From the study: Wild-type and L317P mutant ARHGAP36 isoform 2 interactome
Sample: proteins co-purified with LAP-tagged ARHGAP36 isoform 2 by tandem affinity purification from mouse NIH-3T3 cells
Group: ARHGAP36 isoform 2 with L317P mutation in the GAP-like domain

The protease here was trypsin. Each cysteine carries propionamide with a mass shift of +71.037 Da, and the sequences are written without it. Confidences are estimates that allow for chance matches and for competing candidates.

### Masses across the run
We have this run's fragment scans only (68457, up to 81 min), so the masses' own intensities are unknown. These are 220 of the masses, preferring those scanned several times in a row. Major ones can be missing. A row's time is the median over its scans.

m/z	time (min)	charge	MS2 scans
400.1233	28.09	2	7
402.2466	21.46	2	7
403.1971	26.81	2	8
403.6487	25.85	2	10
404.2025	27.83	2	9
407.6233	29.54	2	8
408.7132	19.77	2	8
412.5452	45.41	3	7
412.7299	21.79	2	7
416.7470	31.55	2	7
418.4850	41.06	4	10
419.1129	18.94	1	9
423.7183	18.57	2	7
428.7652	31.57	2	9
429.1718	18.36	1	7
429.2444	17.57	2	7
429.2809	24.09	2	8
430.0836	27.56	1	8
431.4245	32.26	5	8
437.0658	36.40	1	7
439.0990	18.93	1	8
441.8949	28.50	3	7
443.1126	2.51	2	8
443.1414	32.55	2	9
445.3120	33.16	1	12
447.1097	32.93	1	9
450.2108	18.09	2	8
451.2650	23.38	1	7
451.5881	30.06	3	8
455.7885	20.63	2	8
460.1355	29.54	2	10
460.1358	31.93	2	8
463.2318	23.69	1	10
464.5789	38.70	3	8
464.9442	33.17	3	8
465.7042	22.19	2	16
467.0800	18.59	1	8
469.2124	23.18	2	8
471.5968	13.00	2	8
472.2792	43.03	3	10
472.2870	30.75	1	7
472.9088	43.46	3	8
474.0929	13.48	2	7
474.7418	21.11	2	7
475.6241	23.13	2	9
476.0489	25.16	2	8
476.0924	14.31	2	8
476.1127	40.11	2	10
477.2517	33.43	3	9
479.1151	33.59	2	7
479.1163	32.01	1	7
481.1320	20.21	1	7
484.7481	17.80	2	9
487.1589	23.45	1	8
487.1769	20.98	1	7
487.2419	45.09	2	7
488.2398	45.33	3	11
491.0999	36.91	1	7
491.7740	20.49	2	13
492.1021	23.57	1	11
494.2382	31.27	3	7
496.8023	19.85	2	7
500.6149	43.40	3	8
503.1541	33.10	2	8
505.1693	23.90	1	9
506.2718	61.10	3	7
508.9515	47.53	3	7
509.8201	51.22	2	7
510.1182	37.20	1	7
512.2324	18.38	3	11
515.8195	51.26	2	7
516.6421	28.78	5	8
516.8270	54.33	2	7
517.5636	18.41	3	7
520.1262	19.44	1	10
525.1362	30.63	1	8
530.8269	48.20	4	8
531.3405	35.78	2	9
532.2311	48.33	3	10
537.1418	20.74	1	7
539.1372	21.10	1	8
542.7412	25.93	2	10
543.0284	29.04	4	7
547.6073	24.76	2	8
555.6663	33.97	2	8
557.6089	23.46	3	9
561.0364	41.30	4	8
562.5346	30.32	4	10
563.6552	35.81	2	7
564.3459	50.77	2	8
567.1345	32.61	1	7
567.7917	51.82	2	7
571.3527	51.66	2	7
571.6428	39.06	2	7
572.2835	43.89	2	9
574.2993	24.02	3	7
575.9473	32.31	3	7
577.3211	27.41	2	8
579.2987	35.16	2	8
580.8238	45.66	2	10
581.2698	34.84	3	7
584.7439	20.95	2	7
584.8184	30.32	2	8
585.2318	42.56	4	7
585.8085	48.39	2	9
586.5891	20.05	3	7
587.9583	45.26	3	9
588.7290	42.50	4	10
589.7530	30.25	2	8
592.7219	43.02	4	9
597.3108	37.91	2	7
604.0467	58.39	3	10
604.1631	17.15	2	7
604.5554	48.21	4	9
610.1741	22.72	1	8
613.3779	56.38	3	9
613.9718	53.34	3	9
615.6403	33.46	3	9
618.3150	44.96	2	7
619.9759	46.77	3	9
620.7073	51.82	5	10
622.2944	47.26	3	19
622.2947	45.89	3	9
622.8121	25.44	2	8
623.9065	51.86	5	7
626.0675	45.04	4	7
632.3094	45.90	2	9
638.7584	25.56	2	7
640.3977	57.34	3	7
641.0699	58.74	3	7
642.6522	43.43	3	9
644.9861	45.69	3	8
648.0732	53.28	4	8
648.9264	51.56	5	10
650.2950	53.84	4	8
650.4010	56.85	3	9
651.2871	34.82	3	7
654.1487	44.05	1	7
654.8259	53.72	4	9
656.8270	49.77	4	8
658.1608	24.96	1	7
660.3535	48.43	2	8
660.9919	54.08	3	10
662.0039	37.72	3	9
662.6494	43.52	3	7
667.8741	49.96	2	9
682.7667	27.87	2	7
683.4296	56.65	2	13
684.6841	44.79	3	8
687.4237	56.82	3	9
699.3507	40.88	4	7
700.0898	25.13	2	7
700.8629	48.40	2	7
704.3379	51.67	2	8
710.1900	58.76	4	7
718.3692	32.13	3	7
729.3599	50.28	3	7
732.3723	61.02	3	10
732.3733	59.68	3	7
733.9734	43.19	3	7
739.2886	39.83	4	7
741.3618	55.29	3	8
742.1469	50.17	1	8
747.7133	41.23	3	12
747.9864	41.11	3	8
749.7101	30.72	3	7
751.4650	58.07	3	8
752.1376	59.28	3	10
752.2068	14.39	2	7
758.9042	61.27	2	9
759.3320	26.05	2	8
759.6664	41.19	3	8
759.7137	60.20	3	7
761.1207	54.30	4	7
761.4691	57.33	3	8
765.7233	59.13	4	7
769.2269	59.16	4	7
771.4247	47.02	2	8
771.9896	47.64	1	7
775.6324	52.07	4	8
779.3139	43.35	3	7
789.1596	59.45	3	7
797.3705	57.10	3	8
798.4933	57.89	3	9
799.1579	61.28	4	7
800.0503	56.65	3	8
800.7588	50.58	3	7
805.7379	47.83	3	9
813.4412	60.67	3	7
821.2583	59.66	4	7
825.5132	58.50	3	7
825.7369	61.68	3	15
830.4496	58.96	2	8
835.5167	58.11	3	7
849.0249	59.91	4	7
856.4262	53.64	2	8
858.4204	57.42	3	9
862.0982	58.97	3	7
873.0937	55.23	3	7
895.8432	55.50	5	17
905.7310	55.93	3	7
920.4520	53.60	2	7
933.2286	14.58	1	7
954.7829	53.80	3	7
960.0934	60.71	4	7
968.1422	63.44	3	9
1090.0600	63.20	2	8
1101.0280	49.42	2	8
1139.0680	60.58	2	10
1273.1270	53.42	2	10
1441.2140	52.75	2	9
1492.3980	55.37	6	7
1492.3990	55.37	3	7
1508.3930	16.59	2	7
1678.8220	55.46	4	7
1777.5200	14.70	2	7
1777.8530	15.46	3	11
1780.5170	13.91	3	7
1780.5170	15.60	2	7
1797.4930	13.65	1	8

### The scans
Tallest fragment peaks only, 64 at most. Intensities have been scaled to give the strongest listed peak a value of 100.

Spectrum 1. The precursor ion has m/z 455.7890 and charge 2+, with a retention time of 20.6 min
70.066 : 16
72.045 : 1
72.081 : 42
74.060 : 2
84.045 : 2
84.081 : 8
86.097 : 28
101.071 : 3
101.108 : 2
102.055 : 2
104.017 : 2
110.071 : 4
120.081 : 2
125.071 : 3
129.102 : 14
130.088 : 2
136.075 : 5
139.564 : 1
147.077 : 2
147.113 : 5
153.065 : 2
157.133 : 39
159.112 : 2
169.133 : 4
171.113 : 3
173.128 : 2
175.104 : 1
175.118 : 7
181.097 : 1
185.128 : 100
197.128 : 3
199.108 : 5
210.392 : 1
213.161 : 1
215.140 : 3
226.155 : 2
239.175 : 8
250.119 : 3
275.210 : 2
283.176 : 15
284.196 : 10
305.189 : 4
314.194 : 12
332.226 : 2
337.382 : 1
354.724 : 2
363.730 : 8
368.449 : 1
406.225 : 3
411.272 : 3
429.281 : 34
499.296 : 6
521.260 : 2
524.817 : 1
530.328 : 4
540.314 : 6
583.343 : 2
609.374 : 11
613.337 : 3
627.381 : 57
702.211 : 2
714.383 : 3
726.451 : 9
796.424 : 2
Candidate: ALVPTPGKK
Posterior probability: 0.99
Other possibilities: none
Peak identities:
70.066 : 16 [imm(P)]
72.045 : 1 [none]
72.081 : 42 [imm(V)]
74.060 : 2 [imm(T)]
84.045 : 2 [none]
84.081 : 8 [imm(K-NH3)]
86.097 : 28 [imm(L/I)]
101.071 : 3 [none]
101.108 : 2 [imm(K)]
102.055 : 2 [none]
104.017 : 2 [none]
110.071 : 4 [none]
120.081 : 2 [none]
125.071 : 3 [none]
129.102 : 14 [y1-H2O]
130.088 : 2 [y1-NH3]
136.075 : 5 [none]
139.564 : 1 [none]
147.077 : 2 [none]
147.113 : 5 [y1]
153.065 : 2 [none]
157.133 : 39 [a2]
159.112 : 2 [none]
169.133 : 4 [internal VP-CO]
171.113 : 3 [internal PT-CO]
173.128 : 2 [none]
175.104 : 1 [none]
175.118 : 7 [none]
181.097 : 1 [internal PT-H2O]
185.128 : 100 [b2]
197.128 : 3 [internal VP]
199.108 : 5 [internal PT]
210.392 : 1 [none]
213.161 : 1 [internal LV]
215.140 : 3 [none]
226.155 : 2 [none]
239.175 : 8 [none]
250.119 : 3 [none]
275.210 : 2 [y2]
283.176 : 15 [internal PGK]
284.196 : 10 [b3]
305.189 : 4 [y6-H2O++]
314.194 : 12 [y6++]
332.226 : 2 [y3]
337.382 : 1 [none]
354.724 : 2 [y7-H2O++]
363.730 : 8 [y7++]
368.449 : 1 [none]
406.225 : 3 [none]
411.272 : 3 [y4-H2O]
429.281 : 34 [y4]
499.296 : 6 [none]
521.260 : 2 [none]
524.817 : 1 [none]
530.328 : 4 [y5]
540.314 : 6 [none]
583.343 : 2 [none]
609.374 : 11 [y6-H2O]
613.337 : 3 [none]
627.381 : 57 [y6]
702.211 : 2 [none]
714.383 : 3 [none]
726.451 : 9 [y7]
796.424 : 2 [none]

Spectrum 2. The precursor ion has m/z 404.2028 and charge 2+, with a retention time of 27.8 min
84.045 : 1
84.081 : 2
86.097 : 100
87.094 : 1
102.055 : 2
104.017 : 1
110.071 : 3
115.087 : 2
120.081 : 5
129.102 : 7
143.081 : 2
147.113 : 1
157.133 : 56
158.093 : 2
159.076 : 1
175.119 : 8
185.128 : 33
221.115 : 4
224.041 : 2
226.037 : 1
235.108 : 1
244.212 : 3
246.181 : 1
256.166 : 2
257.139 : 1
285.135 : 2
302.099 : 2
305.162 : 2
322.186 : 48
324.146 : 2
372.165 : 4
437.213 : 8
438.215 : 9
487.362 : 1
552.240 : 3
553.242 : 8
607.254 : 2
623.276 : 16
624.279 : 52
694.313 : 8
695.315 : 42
Candidate: LAADDFR
Posterior probability: 0.99
Other possibilities: none
Peak identities:
84.045 : 1 [none]
84.081 : 2 [none]
86.097 : 100 [imm(L/I)]
87.094 : 1 [none]
102.055 : 2 [none]
104.017 : 1 [none]
110.071 : 3 [none]
115.087 : 2 [internal AA-CO]
120.081 : 5 [imm(F)]
129.102 : 7 [none]
143.081 : 2 [internal AA]
147.113 : 1 [none]
157.133 : 56 [a2]
158.093 : 2 [y1-NH3]
159.076 : 1 [none]
175.119 : 8 [y1]
185.128 : 33 [b2]
221.115 : 4 [none]
224.041 : 2 [none]
226.037 : 1 [none]
235.108 : 1 [none]
244.212 : 3 [none]
246.181 : 1 [none]
256.166 : 2 [b3]
257.139 : 1 [none]
285.135 : 2 [none]
302.099 : 2 [internal ADD]
305.162 : 2 [y2-NH3]
322.186 : 48 [y2]
324.146 : 2 [none]
372.165 : 4 [none]
437.213 : 8 [y3]
438.215 : 9 [none]
487.362 : 1 [none]
552.240 : 3 [y4]
553.242 : 8 [none]
607.254 : 2 [none]
623.276 : 16 [y5]
624.279 : 52 [none]
694.313 : 8 [y6]
695.315 : 42 [none]

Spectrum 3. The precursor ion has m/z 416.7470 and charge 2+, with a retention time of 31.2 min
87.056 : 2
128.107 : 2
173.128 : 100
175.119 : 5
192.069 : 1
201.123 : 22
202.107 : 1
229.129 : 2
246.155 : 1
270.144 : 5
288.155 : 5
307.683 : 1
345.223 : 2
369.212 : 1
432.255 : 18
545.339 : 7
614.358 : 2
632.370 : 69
Candidate: SISISVAR
Posterior probability: 0.99
Other possibilities: none
Peak identities:
87.056 : 2 [none]
128.107 : 2 [none]
173.128 : 100 [a2]
175.119 : 5 [y1]
192.069 : 1 [none]
201.123 : 22 [b2]
202.107 : 1 [none]
229.129 : 2 [y2-NH3]
246.155 : 1 [y2]
270.144 : 5 [b3-H2O]
288.155 : 5 [b3]
307.683 : 1 [y6-H2O++]
345.223 : 2 [y3]
369.212 : 1 [none]
432.255 : 18 [y4]
545.339 : 7 [y5]
614.358 : 2 [y6-H2O]
632.370 : 69 [y6]

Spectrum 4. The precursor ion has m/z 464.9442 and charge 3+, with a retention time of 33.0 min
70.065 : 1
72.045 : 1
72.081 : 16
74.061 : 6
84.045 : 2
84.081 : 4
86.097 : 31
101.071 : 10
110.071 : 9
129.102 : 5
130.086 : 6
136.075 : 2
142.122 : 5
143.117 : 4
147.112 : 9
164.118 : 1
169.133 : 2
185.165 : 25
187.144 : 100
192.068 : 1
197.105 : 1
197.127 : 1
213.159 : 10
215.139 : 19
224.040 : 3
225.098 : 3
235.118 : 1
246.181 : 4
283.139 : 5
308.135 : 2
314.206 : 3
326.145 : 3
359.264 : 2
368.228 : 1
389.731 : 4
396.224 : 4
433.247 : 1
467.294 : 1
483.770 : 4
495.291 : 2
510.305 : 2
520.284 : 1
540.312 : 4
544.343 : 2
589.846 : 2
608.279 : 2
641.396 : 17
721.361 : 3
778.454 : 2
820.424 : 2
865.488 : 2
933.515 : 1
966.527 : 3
Candidate: TIVITSHPGQIVK
Posterior probability: 0.99
Other possibilities: none
Peak identities:
70.065 : 1 [imm(P)]
72.045 : 1 [none]
72.081 : 16 [imm(V)]
74.061 : 6 [y1++]
84.045 : 2 [imm(Q-NH3)]
84.081 : 4 [imm(K-NH3)]
86.097 : 31 [imm(L/I)]
101.071 : 10 [imm(Q)]
110.071 : 9 [imm(H)]
129.102 : 5 [y1-H2O]
130.086 : 6 [y1-NH3]
136.075 : 2 [none]
142.122 : 5 [none]
143.117 : 4 [none]
147.112 : 9 [y1]
164.118 : 1 [none]
169.133 : 2 [none]
185.165 : 25 [internal IV-CO]
187.144 : 100 [a2]
192.068 : 1 [none]
197.105 : 1 [none]
197.127 : 1 [b2-H2O]
213.159 : 10 [internal IV]
215.139 : 19 [b2]
224.040 : 3 [none]
225.098 : 3 [internal SH]
235.118 : 1 [internal HP]
246.181 : 4 [y2]
283.139 : 5 [internal PGQ]
308.135 : 2 [internal TSH-H2O]
314.206 : 3 [b3]
326.145 : 3 [internal TSH]
359.264 : 2 [y3]
368.228 : 1 [none]
389.731 : 4 [y7++]
396.224 : 4 [internal PGQI]
433.247 : 1 [y8++]
467.294 : 1 [none]
483.770 : 4 [y9++]
495.291 : 2 [internal PGQIV]
510.305 : 2 [none]
520.284 : 1 [none]
540.312 : 4 [y10++]
544.343 : 2 [y5]
589.846 : 2 [y11++]
608.279 : 2 [none]
641.396 : 17 [y6]
721.361 : 3 [none]
778.454 : 2 [y7]
820.424 : 2 [none]
865.488 : 2 [y8]
933.515 : 1 [none]
966.527 : 3 [y9]

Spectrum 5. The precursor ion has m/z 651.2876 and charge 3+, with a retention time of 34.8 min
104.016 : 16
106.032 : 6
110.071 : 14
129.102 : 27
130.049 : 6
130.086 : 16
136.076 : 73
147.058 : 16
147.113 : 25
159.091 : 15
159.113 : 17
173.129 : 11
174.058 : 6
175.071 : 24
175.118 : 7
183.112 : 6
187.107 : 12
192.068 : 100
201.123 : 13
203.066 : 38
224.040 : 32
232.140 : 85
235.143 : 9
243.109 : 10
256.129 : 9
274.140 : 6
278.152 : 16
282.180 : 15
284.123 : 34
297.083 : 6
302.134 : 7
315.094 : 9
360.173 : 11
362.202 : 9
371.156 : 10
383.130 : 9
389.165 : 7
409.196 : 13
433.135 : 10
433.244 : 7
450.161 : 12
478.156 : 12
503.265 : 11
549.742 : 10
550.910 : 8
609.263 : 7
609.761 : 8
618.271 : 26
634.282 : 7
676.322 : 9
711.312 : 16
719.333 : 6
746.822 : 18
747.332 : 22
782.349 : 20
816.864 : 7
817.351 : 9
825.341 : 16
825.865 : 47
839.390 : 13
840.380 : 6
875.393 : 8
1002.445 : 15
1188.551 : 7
Candidate: DSVSAAWHTYDTDRDGR
Posterior probability: 0.99
Other possibilities: none
Peak identities:
104.016 : 16 [none]
106.032 : 6 [none]
110.071 : 14 [imm(H)]
129.102 : 27 [none]
130.049 : 6 [none]
130.086 : 16 [none]
136.076 : 73 [imm(Y)]
147.058 : 16 [none]
147.113 : 25 [none]
159.091 : 15 [imm(W)]
159.113 : 17 [internal SV-CO]
173.129 : 11 [none]
174.058 : 6 [none]
175.071 : 24 [a2]
175.118 : 7 [y1]
183.112 : 6 [none]
187.107 : 12 [internal SV]
192.068 : 100 [none]
201.123 : 13 [none]
203.066 : 38 [b2]
224.040 : 32 [none]
232.140 : 85 [y2]
235.143 : 9 [none]
243.109 : 10 [none]
256.129 : 9 [none]
274.140 : 6 [a3]
278.152 : 16 [none]
282.180 : 15 [none]
284.123 : 34 [b3-H2O]
297.083 : 6 [none]
302.134 : 7 [b3]
315.094 : 9 [none]
360.173 : 11 [y6++]
362.202 : 9 [none]
371.156 : 10 [b4-H2O]
383.130 : 9 [none]
389.165 : 7 [b4]
409.196 : 13 [none]
433.135 : 10 [none]
433.244 : 7 [none]
450.161 : 12 [none]
478.156 : 12 [none]
503.265 : 11 [y4]
549.742 : 10 [y9++]
550.910 : 8 [y14+++]
609.263 : 7 [y10-H2O++]
609.761 : 8 [y10-NH3++]
618.271 : 26 [y10++]
634.282 : 7 [none]
676.322 : 9 [none]
711.312 : 16 [y11++]
719.333 : 6 [y6]
746.822 : 18 [y12++]
747.332 : 22 [none]
782.349 : 20 [y13++]
816.864 : 7 [y14-H2O++]
817.351 : 9 [none]
825.341 : 16 [none]
825.865 : 47 [y14++]
839.390 : 13 [none]
840.380 : 6 [none]
875.393 : 8 [y15++]
1002.445 : 15 [none]
1188.551 : 7 [none]
Probable co-eluting peptide: ISVYYNEATGGK (2+, m/z 651.32): 147.11 is y1, 201.12 is b2, 362.20 is y4, 676.32 is y7, 839.39 is y8, 1002.45 is y9, 1188.55 is y11

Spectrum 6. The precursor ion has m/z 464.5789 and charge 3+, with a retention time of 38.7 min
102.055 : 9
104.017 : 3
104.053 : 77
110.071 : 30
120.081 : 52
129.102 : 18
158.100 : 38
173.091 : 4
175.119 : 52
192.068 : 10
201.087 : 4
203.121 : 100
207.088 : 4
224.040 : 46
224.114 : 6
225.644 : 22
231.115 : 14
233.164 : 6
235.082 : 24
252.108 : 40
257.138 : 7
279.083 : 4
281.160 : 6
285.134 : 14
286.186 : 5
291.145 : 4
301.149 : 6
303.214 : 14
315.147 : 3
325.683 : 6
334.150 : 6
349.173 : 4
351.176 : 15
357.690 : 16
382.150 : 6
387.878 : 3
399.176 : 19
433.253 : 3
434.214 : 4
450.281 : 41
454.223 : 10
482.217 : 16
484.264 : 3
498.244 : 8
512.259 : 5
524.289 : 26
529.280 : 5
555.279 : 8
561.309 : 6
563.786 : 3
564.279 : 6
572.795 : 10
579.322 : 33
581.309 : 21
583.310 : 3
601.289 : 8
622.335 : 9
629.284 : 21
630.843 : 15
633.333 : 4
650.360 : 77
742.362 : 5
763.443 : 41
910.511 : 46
Candidate: MVNHFIAEFKR
Posterior probability: 0.99
Other possibilities: none
Peak identities:
102.055 : 9 [imm(E)]
104.017 : 3 [none]
104.053 : 77 [imm(M)]
110.071 : 30 [imm(H)]
120.081 : 52 [imm(F)]
129.102 : 18 [none]
158.100 : 38 [none]
173.091 : 4 [internal AE-CO]
175.119 : 52 [y1]
192.068 : 10 [none]
201.087 : 4 [internal AE]
203.121 : 100 [a2]
207.088 : 4 [none]
224.040 : 46 [none]
224.114 : 6 [internal NH-CO]
225.644 : 22 [y3++]
231.115 : 14 [b2]
233.164 : 6 [none]
235.082 : 24 [none]
252.108 : 40 [internal NH]
257.138 : 7 [internal HF-CO]
279.083 : 4 [none]
281.160 : 6 [y4-H2O++]
285.134 : 14 [internal HF]
286.186 : 5 [y2-NH3]
291.145 : 4 [none]
301.149 : 6 [none]
303.214 : 14 [y2]
315.147 : 3 [b5++]
325.683 : 6 [y5++]
334.150 : 6 [none]
349.173 : 4 [none]
351.176 : 15 [internal VNH]
357.690 : 16 [none]
382.150 : 6 [none]
387.878 : 3 [y9+++]
399.176 : 19 [internal NHF]
433.253 : 3 [y3-NH3]
434.214 : 4 [none]
450.281 : 41 [y3]
454.223 : 10 [a4]
482.217 : 16 [b4]
484.264 : 3 [none]
498.244 : 8 [internal VNHF]
512.259 : 5 [internal NHFI]
524.289 : 26 [y8++]
529.280 : 5 [none]
555.279 : 8 [none]
561.309 : 6 [y4-H2O]
563.786 : 3 [none]
564.279 : 6 [none]
572.795 : 10 [y9-NH3++]
579.322 : 33 [y4]
581.309 : 21 [y9++]
583.310 : 3 [none]
601.289 : 8 [a5]
622.335 : 9 [y10-NH3++]
629.284 : 21 [b5]
630.843 : 15 [y10++]
633.333 : 4 [y5-NH3]
650.360 : 77 [y5]
742.362 : 5 [b6]
763.443 : 41 [y6]
910.511 : 46 [y7]

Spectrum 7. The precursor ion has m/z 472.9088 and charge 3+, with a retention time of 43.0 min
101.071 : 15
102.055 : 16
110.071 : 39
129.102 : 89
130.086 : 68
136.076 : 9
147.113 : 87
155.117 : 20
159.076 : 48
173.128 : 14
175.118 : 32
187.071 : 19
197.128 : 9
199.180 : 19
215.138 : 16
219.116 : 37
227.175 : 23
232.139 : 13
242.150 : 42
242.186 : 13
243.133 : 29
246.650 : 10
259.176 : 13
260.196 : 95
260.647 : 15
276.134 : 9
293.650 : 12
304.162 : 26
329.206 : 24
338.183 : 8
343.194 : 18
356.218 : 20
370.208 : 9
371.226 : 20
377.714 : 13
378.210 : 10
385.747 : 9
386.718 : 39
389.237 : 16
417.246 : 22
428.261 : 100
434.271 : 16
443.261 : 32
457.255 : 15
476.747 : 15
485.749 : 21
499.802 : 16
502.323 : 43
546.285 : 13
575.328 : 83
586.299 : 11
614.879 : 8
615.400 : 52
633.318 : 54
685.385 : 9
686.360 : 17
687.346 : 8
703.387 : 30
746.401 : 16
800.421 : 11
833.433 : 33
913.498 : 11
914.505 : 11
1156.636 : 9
Candidate: M[+15.9949]VSIHSLSELER
Posterior probability: 0.98
Other possibilities: none
Peak identities:
101.071 : 15 [none]
102.055 : 16 [imm(E)]
110.071 : 39 [imm(H)]
129.102 : 89 [none]
130.086 : 68 [none]
136.076 : 9 [none]
147.113 : 87 [none]
155.117 : 20 [none]
159.076 : 48 [none]
173.128 : 14 [none]
175.118 : 32 [y1]
187.071 : 19 [none]
197.128 : 9 [none]
199.180 : 19 [none]
215.138 : 16 [none]
219.116 : 37 [a2]
227.175 : 23 [none]
232.139 : 13 [none]
242.150 : 42 [none]
242.186 : 13 [none]
243.133 : 29 [none]
246.650 : 10 [none]
259.176 : 13 [none]
260.196 : 95 [none]
260.647 : 15 [none]
276.134 : 9 [none]
293.650 : 12 [none]
304.162 : 26 [y2]
329.206 : 24 [none]
338.183 : 8 [none]
343.194 : 18 [none]
356.218 : 20 [none]
370.208 : 9 [none]
371.226 : 20 [none]
377.714 : 13 [none]
378.210 : 10 [none]
385.747 : 9 [none]
386.718 : 39 [none]
389.237 : 16 [none]
417.246 : 22 [y3]
428.261 : 100 [none]
434.271 : 16 [none]
443.261 : 32 [none]
457.255 : 15 [none]
476.747 : 15 [y8-H2O++]
485.749 : 21 [y8++]
499.802 : 16 [none]
502.323 : 43 [none]
546.285 : 13 [y4]
575.328 : 83 [none]
586.299 : 11 [none]
614.879 : 8 [none]
615.400 : 52 [none]
633.318 : 54 [y5]
685.385 : 9 [none]
686.360 : 17 [none]
687.346 : 8 [none]
703.387 : 30 [none]
746.401 : 16 [y6]
800.421 : 11 [none]
833.433 : 33 [y7]
913.498 : 11 [none]
914.505 : 11 [none]
1156.636 : 9 [none]

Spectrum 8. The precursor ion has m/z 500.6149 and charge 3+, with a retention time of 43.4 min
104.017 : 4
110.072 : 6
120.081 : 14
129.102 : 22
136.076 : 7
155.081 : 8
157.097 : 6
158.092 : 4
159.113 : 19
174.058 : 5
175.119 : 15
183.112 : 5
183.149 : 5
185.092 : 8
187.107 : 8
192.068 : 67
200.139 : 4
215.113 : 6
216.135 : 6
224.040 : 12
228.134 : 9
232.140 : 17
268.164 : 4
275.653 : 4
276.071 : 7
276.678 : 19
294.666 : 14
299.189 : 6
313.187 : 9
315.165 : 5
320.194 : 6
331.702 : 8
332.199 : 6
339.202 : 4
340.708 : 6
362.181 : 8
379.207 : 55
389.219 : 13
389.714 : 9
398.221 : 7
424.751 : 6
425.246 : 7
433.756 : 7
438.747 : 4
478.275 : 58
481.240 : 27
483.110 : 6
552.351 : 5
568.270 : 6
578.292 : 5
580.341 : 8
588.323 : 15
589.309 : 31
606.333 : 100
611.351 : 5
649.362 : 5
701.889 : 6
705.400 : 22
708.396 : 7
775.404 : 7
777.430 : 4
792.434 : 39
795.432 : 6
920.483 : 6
Candidate: PSKGPLQSVQVFGR
Posterior probability: 0.99
Other possibilities: none
Peak identities:
104.017 : 4 [none]
110.072 : 6 [none]
120.081 : 14 [imm(F)]
129.102 : 22 [none]
136.076 : 7 [none]
155.081 : 8 [internal GP]
157.097 : 6 [b3++]
158.092 : 4 [y1-NH3]
159.113 : 19 [internal SV-CO]
174.058 : 5 [none]
175.119 : 15 [y1]
183.112 : 5 [none]
183.149 : 5 [none]
185.092 : 8 [b2]
187.107 : 8 [internal SV]
192.068 : 67 [none]
200.139 : 4 [internal VQ-CO]
215.113 : 6 [y2-NH3]
216.135 : 6 [internal SK]
224.040 : 12 [none]
228.134 : 9 [internal VQ]
232.140 : 17 [y2]
268.164 : 4 [internal GPL]
275.653 : 4 [none]
276.071 : 7 [none]
276.678 : 19 [none]
294.666 : 14 [none]
299.189 : 6 [none]
313.187 : 9 [b3]
315.165 : 5 [internal QSV]
320.194 : 6 [none]
331.702 : 8 [none]
332.199 : 6 [none]
339.202 : 4 [internal PLQ]
340.708 : 6 [none]
362.181 : 8 [y3-NH3]
379.207 : 55 [y3]
389.219 : 13 [b8-H2O++]
389.714 : 9 [b8-NH3++]
398.221 : 7 [b8++]
424.751 : 6 [none]
425.246 : 7 [none]
433.756 : 7 [none]
438.747 : 4 [b9-H2O++]
478.275 : 58 [y4]
481.240 : 27 [none]
483.110 : 6 [none]
552.351 : 5 [a6]
568.270 : 6 [none]
578.292 : 5 [none]
580.341 : 8 [b6]
588.323 : 15 [none]
589.309 : 31 [y5-NH3]
606.333 : 100 [y5]
611.351 : 5 [none]
649.362 : 5 [y12-H2O++]
701.889 : 6 [y13++]
705.400 : 22 [y6]
708.396 : 7 [b7]
775.404 : 7 [y7-NH3]
777.430 : 4 [b8-H2O]
792.434 : 39 [y7]
795.432 : 6 [b8]
920.483 : 6 [y8]

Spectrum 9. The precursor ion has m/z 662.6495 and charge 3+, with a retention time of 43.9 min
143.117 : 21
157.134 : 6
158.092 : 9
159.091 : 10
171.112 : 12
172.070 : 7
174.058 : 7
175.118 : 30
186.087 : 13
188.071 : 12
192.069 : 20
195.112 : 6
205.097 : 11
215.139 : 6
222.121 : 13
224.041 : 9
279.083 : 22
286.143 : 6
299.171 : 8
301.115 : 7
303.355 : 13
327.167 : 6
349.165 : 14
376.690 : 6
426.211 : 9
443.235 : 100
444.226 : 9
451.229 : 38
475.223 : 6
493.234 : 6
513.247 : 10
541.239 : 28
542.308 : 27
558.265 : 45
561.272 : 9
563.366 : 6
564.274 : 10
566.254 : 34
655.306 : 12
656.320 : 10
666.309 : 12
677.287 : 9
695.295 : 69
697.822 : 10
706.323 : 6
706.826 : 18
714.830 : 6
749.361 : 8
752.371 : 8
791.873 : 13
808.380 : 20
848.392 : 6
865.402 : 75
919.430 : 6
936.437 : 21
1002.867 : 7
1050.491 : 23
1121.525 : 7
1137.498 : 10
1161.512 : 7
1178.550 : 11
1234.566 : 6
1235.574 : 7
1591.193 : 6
Candidate: KWENPPPSNAGLEDFER
Posterior probability: 0.99
Other possibilities: none
Peak identities:
143.117 : 21 [internal GL-CO]
157.134 : 6 [none]
158.092 : 9 [b2++]
159.091 : 10 [imm(W)]
171.112 : 12 [internal GL]
172.070 : 7 [none]
174.058 : 7 [none]
175.118 : 30 [y1]
186.087 : 13 [internal NA]
188.071 : 12 [none]
192.069 : 20 [none]
195.112 : 6 [internal PP]
205.097 : 11 [none]
215.139 : 6 [none]
222.121 : 13 [none]
224.041 : 9 [none]
279.083 : 22 [none]
286.143 : 6 [none]
299.171 : 8 [none]
301.115 : 7 [none]
303.355 : 13 [none]
327.167 : 6 [none]
349.165 : 14 [none]
376.690 : 6 [b6++]
426.211 : 9 [b3-H2O]
443.235 : 100 [none]
444.226 : 9 [b3]
451.229 : 38 [y3]
475.223 : 6 [none]
493.234 : 6 [none]
513.247 : 10 [none]
541.239 : 28 [b4-NH3]
542.308 : 27 [none]
558.265 : 45 [b4]
561.272 : 9 [b10++]
563.366 : 6 [none]
564.274 : 10 [internal PPPSNA]
566.254 : 34 [y4]
655.306 : 12 [none]
656.320 : 10 [none]
666.309 : 12 [y12++]
677.287 : 9 [y5-H2O]
695.295 : 69 [y5]
697.822 : 10 [none]
706.323 : 6 [y13-NH3++]
706.826 : 18 [none]
714.830 : 6 [y13++]
749.361 : 8 [none]
752.371 : 8 [b6]
791.873 : 13 [none]
808.380 : 20 [y6]
848.392 : 6 [none]
865.402 : 75 [y7]
919.430 : 6 [b8-NH3]
936.437 : 21 [y8]
1002.867 : 7 [none]
1050.491 : 23 [b9]
1121.525 : 7 [b10]
1137.498 : 10 [y10]
1161.512 : 7 [b11-NH3]
1178.550 : 11 [b11]
1234.566 : 6 [y11]
1235.574 : 7 [y11 isotope]
1591.193 : 6 [none]

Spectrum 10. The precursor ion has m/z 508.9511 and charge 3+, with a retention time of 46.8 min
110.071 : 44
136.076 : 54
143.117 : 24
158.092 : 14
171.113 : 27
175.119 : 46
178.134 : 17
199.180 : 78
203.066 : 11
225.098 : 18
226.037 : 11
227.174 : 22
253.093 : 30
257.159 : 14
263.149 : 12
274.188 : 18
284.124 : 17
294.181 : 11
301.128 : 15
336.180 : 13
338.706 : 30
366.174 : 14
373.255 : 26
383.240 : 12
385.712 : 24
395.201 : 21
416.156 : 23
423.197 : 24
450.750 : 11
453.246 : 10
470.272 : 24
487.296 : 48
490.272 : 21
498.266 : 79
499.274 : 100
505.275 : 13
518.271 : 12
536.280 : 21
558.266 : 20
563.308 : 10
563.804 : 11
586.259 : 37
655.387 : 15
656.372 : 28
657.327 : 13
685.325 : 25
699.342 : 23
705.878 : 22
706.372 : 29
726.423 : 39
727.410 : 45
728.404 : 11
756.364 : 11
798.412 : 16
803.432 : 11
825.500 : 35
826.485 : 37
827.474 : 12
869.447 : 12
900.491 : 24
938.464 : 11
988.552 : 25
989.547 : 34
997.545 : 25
Candidate: LLDSVPPTAISHFK
Posterior probability: 0.99
Other possibilities: none
Peak identities:
110.071 : 44 [imm(H)]
136.076 : 54 [none]
143.117 : 24 [none]
158.092 : 14 [none]
171.113 : 27 [none]
175.119 : 46 [none]
178.134 : 17 [none]
199.180 : 78 [a2]
203.066 : 11 [none]
225.098 : 18 [none]
226.037 : 11 [none]
227.174 : 22 [b2]
253.093 : 30 [none]
257.159 : 14 [none]
263.149 : 12 [none]
274.188 : 18 [none]
284.124 : 17 [none]
294.181 : 11 [y2]
301.128 : 15 [none]
336.180 : 13 [none]
338.706 : 30 [none]
366.174 : 14 [none]
373.255 : 26 [none]
383.240 : 12 [none]
385.712 : 24 [none]
395.201 : 21 [none]
416.156 : 23 [none]
423.197 : 24 [none]
450.750 : 11 [y8++]
453.246 : 10 [none]
470.272 : 24 [none]
487.296 : 48 [none]
490.272 : 21 [y9-H2O++]
498.266 : 79 [none]
499.274 : 100 [y9++]
505.275 : 13 [none]
518.271 : 12 [y4]
536.280 : 21 [none]
558.266 : 20 [none]
563.308 : 10 [none]
563.804 : 11 [none]
586.259 : 37 [none]
655.387 : 15 [none]
656.372 : 28 [none]
657.327 : 13 [none]
685.325 : 25 [none]
699.342 : 23 [none]
705.878 : 22 [none]
706.372 : 29 [y13++]
726.423 : 39 [none]
727.410 : 45 [none]
728.404 : 11 [none]
756.364 : 11 [none]
798.412 : 16 [none]
803.432 : 11 [y7]
825.500 : 35 [none]
826.485 : 37 [none]
827.474 : 12 [none]
869.447 : 12 [none]
900.491 : 24 [y8]
938.464 : 11 [none]
988.552 : 25 [none]
989.547 : 34 [none]
997.545 : 25 [y9]

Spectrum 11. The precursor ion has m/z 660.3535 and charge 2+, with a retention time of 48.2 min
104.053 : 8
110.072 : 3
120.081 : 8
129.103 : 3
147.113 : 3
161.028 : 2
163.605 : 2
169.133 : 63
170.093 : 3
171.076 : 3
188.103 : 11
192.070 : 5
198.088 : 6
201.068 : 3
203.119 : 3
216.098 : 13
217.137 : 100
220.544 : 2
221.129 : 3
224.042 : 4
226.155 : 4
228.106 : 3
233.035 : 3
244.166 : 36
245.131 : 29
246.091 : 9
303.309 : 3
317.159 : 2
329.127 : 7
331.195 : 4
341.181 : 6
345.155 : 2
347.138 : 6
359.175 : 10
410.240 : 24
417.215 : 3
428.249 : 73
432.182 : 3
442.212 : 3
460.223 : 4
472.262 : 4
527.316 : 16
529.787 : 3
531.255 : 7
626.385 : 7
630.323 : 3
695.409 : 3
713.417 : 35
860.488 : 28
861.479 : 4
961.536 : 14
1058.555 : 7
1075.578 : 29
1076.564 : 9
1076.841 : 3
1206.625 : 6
Candidate: IMNTFSVVPSPK
Posterior probability: 0.99
Other possibilities: none
Peak identities:
104.053 : 8 [imm(M)]
110.072 : 3 [none]
120.081 : 8 [imm(F)]
129.103 : 3 [y1-H2O]
147.113 : 3 [y1]
161.028 : 2 [none]
163.605 : 2 [none]
169.133 : 63 [none]
170.093 : 3 [none]
171.076 : 3 [none]
188.103 : 11 [internal NT-CO]
192.070 : 5 [none]
198.088 : 6 [internal NT-H2O]
201.068 : 3 [none]
203.119 : 3 [none]
216.098 : 13 [internal NT]
217.137 : 100 [a2]
220.544 : 2 [none]
221.129 : 3 [none]
224.042 : 4 [none]
226.155 : 4 [y2-H2O]
228.106 : 3 [none]
233.035 : 3 [none]
244.166 : 36 [y2]
245.131 : 29 [b2]
246.091 : 9 [internal MN]
303.309 : 3 [none]
317.159 : 2 [none]
329.127 : 7 [internal MNT-H2O]
331.195 : 4 [y3]
341.181 : 6 [none]
345.155 : 2 [none]
347.138 : 6 [internal MNT]
359.175 : 10 [b3]
410.240 : 24 [y4-H2O]
417.215 : 3 [none]
428.249 : 73 [y4]
432.182 : 3 [none]
442.212 : 3 [b4-H2O]
460.223 : 4 [b4]
472.262 : 4 [y9-H2O++]
527.316 : 16 [y5]
529.787 : 3 [y10-NH3++]
531.255 : 7 [none]
626.385 : 7 [y6]
630.323 : 3 [none]
695.409 : 3 [y7-H2O]
713.417 : 35 [y7]
860.488 : 28 [y8]
861.479 : 4 [none]
961.536 : 14 [y9]
1058.555 : 7 [none]
1075.578 : 29 [y10]
1076.564 : 9 [b10]
1076.841 : 3 [none]
1206.625 : 6 [y11]

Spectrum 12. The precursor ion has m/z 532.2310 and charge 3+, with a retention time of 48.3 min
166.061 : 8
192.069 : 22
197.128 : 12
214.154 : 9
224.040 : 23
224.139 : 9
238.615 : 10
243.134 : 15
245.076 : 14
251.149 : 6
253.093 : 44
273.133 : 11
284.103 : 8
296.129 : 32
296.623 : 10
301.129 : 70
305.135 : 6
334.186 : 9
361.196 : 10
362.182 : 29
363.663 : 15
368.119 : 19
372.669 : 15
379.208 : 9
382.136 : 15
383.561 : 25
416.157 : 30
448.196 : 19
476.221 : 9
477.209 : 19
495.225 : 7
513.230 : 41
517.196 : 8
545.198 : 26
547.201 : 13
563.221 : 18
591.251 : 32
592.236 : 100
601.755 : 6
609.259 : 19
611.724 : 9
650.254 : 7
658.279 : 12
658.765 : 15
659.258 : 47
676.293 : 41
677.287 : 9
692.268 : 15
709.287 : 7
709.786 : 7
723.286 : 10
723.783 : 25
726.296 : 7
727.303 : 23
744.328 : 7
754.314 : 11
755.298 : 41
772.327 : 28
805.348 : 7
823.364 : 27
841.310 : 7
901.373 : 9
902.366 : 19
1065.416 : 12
Candidate: QLHDDYFYHDEL
Posterior probability: 0.90
Other possibilities: none
Peak identities:
166.061 : 8 [none]
192.069 : 22 [none]
197.128 : 12 [none]
214.154 : 9 [a2]
224.040 : 23 [none]
224.139 : 9 [b2-H2O]
238.615 : 10 [b4-H2O++]
243.134 : 15 [y2-H2O]
245.076 : 14 [internal DE]
251.149 : 6 [internal LH]
253.093 : 44 [internal HD]
273.133 : 11 [internal YH-CO]
284.103 : 8 [none]
296.129 : 32 [b5-H2O++]
296.623 : 10 [b5-NH3++]
301.129 : 70 [internal YH]
305.135 : 6 [b5++]
334.186 : 9 [none]
361.196 : 10 [b3-H2O]
362.182 : 29 [b3-NH3]
363.663 : 15 [none]
368.119 : 19 [internal HDD]
372.669 : 15 [none]
379.208 : 9 [b3]
382.136 : 15 [internal HDE]
383.561 : 25 [none]
416.157 : 30 [internal YHD]
448.196 : 19 [internal FYH]
476.221 : 9 [b4-H2O]
477.209 : 19 [b4-NH3]
495.225 : 7 [y4-H2O]
513.230 : 41 [y4]
517.196 : 8 [none]
545.198 : 26 [internal YHDE]
547.201 : 13 [none]
563.221 : 18 [internal FYHD]
591.251 : 32 [b5-H2O]
592.236 : 100 [b5-NH3]
601.755 : 6 [b9-NH3++]
609.259 : 19 [b5]
611.724 : 9 [none]
650.254 : 7 [none]
658.279 : 12 [y5-H2O]
658.765 : 15 [b10-H2O++]
659.258 : 47 [b10-NH3++]
676.293 : 41 [y5]
677.287 : 9 [none]
692.268 : 15 [none]
709.287 : 7 [none]
709.786 : 7 [none]
723.286 : 10 [b11-H2O++]
723.783 : 25 [b11-NH3++]
726.296 : 7 [none]
727.303 : 23 [none]
744.328 : 7 [a6]
754.314 : 11 [b6-H2O]
755.298 : 41 [b6-NH3]
772.327 : 28 [b6]
805.348 : 7 [y6-H2O]
823.364 : 27 [y6]
841.310 : 7 [none]
901.373 : 9 [none]
902.366 : 19 [b7-NH3]
1065.416 : 12 [none]

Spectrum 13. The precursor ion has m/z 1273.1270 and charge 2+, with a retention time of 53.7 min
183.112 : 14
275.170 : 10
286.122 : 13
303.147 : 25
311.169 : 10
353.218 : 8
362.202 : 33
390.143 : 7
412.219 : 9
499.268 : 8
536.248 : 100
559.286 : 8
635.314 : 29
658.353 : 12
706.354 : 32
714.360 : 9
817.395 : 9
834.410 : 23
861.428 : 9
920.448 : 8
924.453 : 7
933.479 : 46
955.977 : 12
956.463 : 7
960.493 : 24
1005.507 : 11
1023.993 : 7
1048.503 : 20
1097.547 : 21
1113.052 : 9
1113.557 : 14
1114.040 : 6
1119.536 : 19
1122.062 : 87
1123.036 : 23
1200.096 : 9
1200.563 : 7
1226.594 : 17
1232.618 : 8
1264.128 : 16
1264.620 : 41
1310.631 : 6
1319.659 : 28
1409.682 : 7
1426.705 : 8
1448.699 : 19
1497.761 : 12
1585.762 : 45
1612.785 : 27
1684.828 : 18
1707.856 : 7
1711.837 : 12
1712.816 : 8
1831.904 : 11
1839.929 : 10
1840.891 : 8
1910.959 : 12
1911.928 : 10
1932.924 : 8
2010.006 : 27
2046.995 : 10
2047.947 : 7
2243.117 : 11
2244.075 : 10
Candidate: CKPVNTFVHESLADVQAVCSQK
Posterior probability: 0.99
Other possibilities: none
Peak identities:
183.112 : 14 [none]
275.170 : 10 [y2]
286.122 : 13 [b2-NH3]
303.147 : 25 [b2]
311.169 : 10 [internal PVN]
353.218 : 8 [none]
362.202 : 33 [y3]
390.143 : 7 [internal CSQ]
412.219 : 9 [internal PVNT]
499.268 : 8 [b4]
536.248 : 100 [y4]
559.286 : 8 [internal PVNTF]
635.314 : 29 [y5]
658.353 : 12 [internal PVNTFV]
706.354 : 32 [y6]
714.360 : 9 [b6]
817.395 : 9 [y7-NH3]
834.410 : 23 [y7]
861.428 : 9 [b7]
920.448 : 8 [b16++]
924.453 : 7 [none]
933.479 : 46 [y8]
955.977 : 12 [b17++]
956.463 : 7 [none]
960.493 : 24 [b8]
1005.507 : 11 [b18++]
1023.993 : 7 [y18++]
1048.503 : 20 [y9]
1097.547 : 21 [b9]
1113.052 : 9 [y20-H2O++]
1113.557 : 14 [y20-NH3++]
1114.040 : 6 [none]
1119.536 : 19 [y10]
1122.062 : 87 [y20++]
1123.036 : 23 [none]
1200.096 : 9 [none]
1200.563 : 7 [none]
1226.594 : 17 [b10]
1232.618 : 8 [y11]
1264.128 : 16 [prec-H2O++]
1264.620 : 41 [prec-NH3++]
1310.631 : 6 [none]
1319.659 : 28 [y12]
1409.682 : 7 [b12-NH3]
1426.705 : 8 [b12]
1448.699 : 19 [y13]
1497.761 : 12 [b13]
1585.762 : 45 [y14]
1612.785 : 27 [b14]
1684.828 : 18 [y15]
1707.856 : 7 [none]
1711.837 : 12 [b15]
1712.816 : 8 [none]
1831.904 : 11 [y16]
1839.929 : 10 [b16]
1840.891 : 8 [none]
1910.959 : 12 [b17]
1911.928 : 10 [none]
1932.924 : 8 [y17]
2010.006 : 27 [b18]
2046.995 : 10 [y18]
2047.947 : 7 [none]
2243.117 : 11 [y20]
2244.075 : 10 [none]

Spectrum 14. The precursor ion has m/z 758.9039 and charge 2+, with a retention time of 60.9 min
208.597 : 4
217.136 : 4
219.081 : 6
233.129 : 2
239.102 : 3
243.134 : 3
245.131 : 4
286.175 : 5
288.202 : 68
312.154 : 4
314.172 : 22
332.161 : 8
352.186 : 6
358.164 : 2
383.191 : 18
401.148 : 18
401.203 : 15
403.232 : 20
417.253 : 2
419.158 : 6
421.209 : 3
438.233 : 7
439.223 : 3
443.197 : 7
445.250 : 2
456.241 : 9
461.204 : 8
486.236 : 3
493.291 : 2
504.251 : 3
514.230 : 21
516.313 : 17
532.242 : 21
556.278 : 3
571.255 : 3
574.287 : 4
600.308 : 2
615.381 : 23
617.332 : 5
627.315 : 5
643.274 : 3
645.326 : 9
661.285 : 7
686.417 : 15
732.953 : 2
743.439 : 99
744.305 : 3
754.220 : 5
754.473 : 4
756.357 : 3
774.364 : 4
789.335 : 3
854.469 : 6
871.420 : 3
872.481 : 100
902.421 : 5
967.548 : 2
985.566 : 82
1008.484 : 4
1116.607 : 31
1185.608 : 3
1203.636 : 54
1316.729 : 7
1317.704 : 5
Candidate: AEISMLEGAVLDIR
Posterior probability: 0.99
Other possibilities: none
Peak identities:
208.597 : 4 [none]
217.136 : 4 [internal ML-CO]
219.081 : 6 [internal SM]
233.129 : 2 [none]
239.102 : 3 [none]
243.134 : 3 [internal EI]
245.131 : 4 [internal ML]
286.175 : 5 [a3]
288.202 : 68 [y2]
312.154 : 4 [none]
314.172 : 22 [b3]
332.161 : 8 [internal ISM]
352.186 : 6 [none]
358.164 : 2 [none]
383.191 : 18 [b4-H2O]
401.148 : 18 [none]
401.203 : 15 [b4]
403.232 : 20 [y3]
417.253 : 2 [none]
419.158 : 6 [none]
421.209 : 3 [none]
438.233 : 7 [none]
439.223 : 3 [none]
443.197 : 7 [none]
445.250 : 2 [internal ISML]
456.241 : 9 [none]
461.204 : 8 [internal EISM]
486.236 : 3 [none]
493.291 : 2 [y9++]
504.251 : 3 [a5]
514.230 : 21 [b5-H2O]
516.313 : 17 [y4]
532.242 : 21 [b5]
556.278 : 3 [none]
571.255 : 3 [none]
574.287 : 4 [none]
600.308 : 2 [none]
615.381 : 23 [y5]
617.332 : 5 [a6]
627.315 : 5 [b6-H2O]
643.274 : 3 [none]
645.326 : 9 [b6]
661.285 : 7 [none]
686.417 : 15 [y6]
732.953 : 2 [none]
743.439 : 99 [y7]
744.305 : 3 [none]
754.220 : 5 [none]
754.473 : 4 [none]
756.357 : 3 [b7-H2O]
774.364 : 4 [b7]
789.335 : 3 [none]
854.469 : 6 [y8-H2O]
871.420 : 3 [none]
872.481 : 100 [y8]
902.421 : 5 [b9]
967.548 : 2 [y9-H2O]
985.566 : 82 [y9]
1008.484 : 4 [none]
1116.607 : 31 [y10]
1185.608 : 3 [none]
1203.636 : 54 [y11]
1316.729 : 7 [y12]
1317.704 : 5 [none]

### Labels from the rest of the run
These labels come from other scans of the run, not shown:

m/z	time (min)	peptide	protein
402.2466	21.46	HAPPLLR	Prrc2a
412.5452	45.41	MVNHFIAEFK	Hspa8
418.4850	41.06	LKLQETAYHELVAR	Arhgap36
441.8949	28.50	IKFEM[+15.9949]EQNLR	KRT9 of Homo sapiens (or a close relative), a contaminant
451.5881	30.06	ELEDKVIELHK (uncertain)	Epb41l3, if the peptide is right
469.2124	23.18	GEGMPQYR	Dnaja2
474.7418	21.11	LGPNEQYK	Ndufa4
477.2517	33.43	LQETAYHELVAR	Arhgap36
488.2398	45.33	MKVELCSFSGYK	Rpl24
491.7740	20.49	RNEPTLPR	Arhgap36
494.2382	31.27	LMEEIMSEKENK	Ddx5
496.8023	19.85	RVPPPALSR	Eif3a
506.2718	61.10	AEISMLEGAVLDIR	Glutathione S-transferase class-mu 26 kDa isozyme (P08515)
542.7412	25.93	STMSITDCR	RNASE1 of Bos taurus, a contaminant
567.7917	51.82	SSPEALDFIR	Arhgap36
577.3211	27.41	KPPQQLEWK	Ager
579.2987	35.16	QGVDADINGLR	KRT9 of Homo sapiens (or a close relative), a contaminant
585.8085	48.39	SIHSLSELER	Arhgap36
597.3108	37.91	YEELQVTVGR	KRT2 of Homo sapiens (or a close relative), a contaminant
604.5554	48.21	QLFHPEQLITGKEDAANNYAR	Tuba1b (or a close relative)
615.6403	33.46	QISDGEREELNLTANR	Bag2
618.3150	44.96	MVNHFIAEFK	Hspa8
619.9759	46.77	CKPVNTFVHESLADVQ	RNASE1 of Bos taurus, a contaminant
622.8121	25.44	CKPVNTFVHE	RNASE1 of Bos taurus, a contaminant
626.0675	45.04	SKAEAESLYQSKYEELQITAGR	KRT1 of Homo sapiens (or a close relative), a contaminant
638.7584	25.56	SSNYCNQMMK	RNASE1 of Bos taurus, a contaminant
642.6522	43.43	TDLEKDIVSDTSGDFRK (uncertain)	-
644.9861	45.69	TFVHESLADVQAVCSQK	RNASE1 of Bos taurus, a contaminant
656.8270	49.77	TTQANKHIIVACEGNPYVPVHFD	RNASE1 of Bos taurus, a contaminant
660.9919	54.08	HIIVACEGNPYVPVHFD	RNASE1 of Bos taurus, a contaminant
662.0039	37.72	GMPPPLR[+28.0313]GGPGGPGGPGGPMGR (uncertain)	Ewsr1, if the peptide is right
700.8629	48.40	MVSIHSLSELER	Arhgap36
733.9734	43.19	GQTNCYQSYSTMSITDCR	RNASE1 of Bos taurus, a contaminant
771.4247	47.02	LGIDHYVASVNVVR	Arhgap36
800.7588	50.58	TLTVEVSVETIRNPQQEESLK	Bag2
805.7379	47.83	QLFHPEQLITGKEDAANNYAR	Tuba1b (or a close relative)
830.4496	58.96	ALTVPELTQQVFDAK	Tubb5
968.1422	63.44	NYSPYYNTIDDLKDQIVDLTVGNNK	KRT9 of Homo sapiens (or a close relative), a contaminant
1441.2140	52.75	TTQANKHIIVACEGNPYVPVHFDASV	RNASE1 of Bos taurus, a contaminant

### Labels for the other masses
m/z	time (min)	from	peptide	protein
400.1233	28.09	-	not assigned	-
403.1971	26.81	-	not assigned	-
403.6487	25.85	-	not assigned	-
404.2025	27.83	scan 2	LAADDFR	KRT10 of Homo sapiens (or a close relative), a contaminant
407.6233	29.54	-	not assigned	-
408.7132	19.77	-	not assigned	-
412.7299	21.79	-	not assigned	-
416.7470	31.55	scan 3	SISISVAR	KRT1 of Homo sapiens (or a close relative), a contaminant
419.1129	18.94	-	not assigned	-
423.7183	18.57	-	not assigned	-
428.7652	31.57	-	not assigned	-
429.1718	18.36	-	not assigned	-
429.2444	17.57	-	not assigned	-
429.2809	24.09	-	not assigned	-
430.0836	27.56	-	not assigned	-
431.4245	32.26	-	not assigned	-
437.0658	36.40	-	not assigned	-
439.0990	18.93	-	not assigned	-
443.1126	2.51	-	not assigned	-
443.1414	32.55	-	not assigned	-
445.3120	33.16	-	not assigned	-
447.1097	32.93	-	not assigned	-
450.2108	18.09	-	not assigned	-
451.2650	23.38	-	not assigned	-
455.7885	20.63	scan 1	ALVPTPGKK	Ncl
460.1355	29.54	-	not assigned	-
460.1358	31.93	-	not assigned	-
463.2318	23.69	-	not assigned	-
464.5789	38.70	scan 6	MVNHFIAEFKR	Hspa8
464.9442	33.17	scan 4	TIVITSHPGQIVK	Dnaja1
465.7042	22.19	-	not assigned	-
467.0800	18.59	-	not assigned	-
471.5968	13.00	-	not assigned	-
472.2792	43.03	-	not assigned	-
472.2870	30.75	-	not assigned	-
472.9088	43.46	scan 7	M[+15.9949]VSIHSLSELER	Arhgap36
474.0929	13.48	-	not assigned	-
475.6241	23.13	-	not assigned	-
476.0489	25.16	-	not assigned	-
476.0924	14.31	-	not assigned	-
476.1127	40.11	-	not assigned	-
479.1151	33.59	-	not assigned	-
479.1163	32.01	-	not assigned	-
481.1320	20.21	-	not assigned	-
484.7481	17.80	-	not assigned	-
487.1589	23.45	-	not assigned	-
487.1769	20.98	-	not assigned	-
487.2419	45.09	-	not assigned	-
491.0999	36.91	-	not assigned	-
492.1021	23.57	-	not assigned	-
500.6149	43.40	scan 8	PSKGPLQSVQVFGR	Rps16
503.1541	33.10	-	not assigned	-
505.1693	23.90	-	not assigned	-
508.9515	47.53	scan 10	LLDSVPPTAISHFK	Ddx21
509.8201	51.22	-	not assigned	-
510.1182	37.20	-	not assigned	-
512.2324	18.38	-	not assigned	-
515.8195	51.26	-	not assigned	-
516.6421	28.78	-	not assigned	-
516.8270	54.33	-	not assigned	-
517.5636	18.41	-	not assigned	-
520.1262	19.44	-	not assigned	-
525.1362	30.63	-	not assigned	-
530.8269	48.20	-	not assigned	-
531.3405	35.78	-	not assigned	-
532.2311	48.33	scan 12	QLHDDYFYHDEL	Rcn2
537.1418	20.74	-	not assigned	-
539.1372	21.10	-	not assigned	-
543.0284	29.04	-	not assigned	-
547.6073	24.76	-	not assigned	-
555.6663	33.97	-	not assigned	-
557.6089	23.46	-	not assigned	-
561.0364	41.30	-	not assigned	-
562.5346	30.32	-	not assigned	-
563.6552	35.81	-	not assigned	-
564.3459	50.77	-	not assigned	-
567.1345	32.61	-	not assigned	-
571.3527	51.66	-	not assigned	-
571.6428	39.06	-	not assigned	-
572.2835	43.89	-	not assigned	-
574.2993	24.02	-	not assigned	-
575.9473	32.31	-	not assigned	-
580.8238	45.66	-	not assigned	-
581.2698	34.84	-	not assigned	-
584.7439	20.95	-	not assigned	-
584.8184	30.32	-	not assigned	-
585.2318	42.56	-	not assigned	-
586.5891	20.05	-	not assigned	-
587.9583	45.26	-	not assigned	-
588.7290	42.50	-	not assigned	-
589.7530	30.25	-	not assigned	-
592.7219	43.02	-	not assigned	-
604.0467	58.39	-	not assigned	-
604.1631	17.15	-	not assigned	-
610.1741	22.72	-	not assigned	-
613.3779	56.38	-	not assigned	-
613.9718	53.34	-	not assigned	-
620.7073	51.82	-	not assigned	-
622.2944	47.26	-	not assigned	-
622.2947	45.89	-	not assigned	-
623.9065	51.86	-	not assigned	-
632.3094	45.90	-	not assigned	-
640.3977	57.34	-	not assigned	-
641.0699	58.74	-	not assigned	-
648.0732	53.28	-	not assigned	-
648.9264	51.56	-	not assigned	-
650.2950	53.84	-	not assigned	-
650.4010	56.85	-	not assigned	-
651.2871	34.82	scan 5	DSVSAAWHTYDTDRDGR	Rcn3
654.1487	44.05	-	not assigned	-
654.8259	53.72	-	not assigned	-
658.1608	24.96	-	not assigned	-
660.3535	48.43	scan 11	IMNTFSVVPSPK	Tubb5 (or a close relative)
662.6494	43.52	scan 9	KWENPPPSNAGLEDFER	Prkacb
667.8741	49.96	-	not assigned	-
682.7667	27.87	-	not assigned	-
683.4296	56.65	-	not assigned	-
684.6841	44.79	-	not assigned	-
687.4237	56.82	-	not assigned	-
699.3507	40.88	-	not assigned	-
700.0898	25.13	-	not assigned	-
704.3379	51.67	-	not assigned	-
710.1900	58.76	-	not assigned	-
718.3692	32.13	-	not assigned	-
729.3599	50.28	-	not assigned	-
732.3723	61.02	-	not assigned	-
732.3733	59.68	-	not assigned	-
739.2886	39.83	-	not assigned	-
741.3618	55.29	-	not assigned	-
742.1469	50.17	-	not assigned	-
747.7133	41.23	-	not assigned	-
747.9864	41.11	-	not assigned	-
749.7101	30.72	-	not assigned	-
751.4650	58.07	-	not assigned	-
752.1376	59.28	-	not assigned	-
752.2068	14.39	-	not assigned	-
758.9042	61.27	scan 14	AEISMLEGAVLDIR	Glutathione S-transferase class-mu 26 kDa isozyme (P08515)
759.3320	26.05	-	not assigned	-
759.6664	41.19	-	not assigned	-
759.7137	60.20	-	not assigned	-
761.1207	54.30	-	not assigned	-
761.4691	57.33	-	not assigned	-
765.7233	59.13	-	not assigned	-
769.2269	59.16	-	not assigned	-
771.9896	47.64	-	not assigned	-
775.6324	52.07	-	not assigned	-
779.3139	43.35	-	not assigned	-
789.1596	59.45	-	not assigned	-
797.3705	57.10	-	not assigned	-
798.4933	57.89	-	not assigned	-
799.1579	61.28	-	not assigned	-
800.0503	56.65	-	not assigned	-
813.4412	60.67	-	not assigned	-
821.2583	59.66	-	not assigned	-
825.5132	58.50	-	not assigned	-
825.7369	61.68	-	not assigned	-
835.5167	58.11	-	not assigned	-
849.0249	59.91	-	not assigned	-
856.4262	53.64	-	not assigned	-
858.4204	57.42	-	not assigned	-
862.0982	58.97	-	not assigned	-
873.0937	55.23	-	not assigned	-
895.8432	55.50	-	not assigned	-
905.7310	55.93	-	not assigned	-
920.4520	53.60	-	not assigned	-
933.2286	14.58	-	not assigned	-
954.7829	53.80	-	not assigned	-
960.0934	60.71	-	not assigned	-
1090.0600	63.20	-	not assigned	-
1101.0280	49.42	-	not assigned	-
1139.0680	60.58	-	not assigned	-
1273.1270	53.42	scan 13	CKPVNTFVHESLADVQAVCSQK	RNASE1 of Bos taurus, a contaminant
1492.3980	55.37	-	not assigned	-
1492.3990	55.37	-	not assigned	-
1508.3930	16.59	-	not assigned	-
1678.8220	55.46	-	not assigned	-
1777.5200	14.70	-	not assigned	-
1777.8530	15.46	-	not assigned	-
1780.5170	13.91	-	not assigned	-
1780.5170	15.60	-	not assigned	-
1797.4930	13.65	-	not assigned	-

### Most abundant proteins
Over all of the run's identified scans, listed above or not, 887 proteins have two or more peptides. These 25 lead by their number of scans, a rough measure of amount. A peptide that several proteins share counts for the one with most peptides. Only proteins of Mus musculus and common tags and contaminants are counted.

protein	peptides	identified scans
Ribonuclease pancreatic (RNASE1, P61823, Bos taurus), a common contaminant	106	1799
Rho GTPase-activating protein 36 (Arhgap36, B1AUC7)	30	336
Tubulin beta-5 chain (Tubb5, P99024)	39	297
Keratin, type II cytoskeletal 1 (KRT1, P04264, Homo sapiens), a common contaminant	50	197
Keratin, type II cytoskeletal 2 epidermal (KRT2, P35908, Homo sapiens), a common contaminant	54	127
Keratin, type I cytoskeletal 10 (KRT10, P13645, Homo sapiens), a common contaminant	45	127
Heat shock cognate 71 kDa protein (Hspa8, P63017)	51	121
Keratin, type I cytoskeletal 9 (KRT9, P35527, Homo sapiens), a common contaminant	41	117
Tubulin alpha-1B chain (Tuba1b, P05213) (or a close relative)	33	113
ATP-dependent RNA helicase DDX3X (Ddx3x, Q62167)	43	86
Probable ATP-dependent RNA helicase DDX5 (Ddx5, Q61656)	37	84
Trypsin (P00761, Sus scrofa), a common contaminant	15	83
Nucleolar RNA helicase 2 (Ddx21, Q9JIK5)	40	82
Endoplasmic reticulum chaperone BiP (Hspa5, P20029)	36	78
Nucleolin (Ncl, P09405)	35	73
Reticulocalbin-2 (Rcn2, Q8BP92)	25	72
Eukaryotic translation initiation factor 3 subunit A (Eif3a, P23116)	49	71
E3 ubiquitin-protein ligase HUWE1 (Huwe1, Q7TMY8)	45	68
Heat shock protein HSP 90-beta (Hsp90ab1, P11499)	29	65
Caveolae-associated protein 1 (Cavin1, O54724)	26	64
Ras GTPase-activating-like protein IQGAP1 (Iqgap1, Q9JKF1)	41	63
Multifunctional protein CAD (Cad, B2RQC6)	41	62
AHNAK nucleoprotein (Ahnak, E9Q616)	41	61
Sulfide:quinone oxidoreductase, mitochondrial (Sqor, Q9R112)	30	61
Heterogeneous nuclear ribonucleoprotein U (Hnrnpu, Q8VEK3)	28	60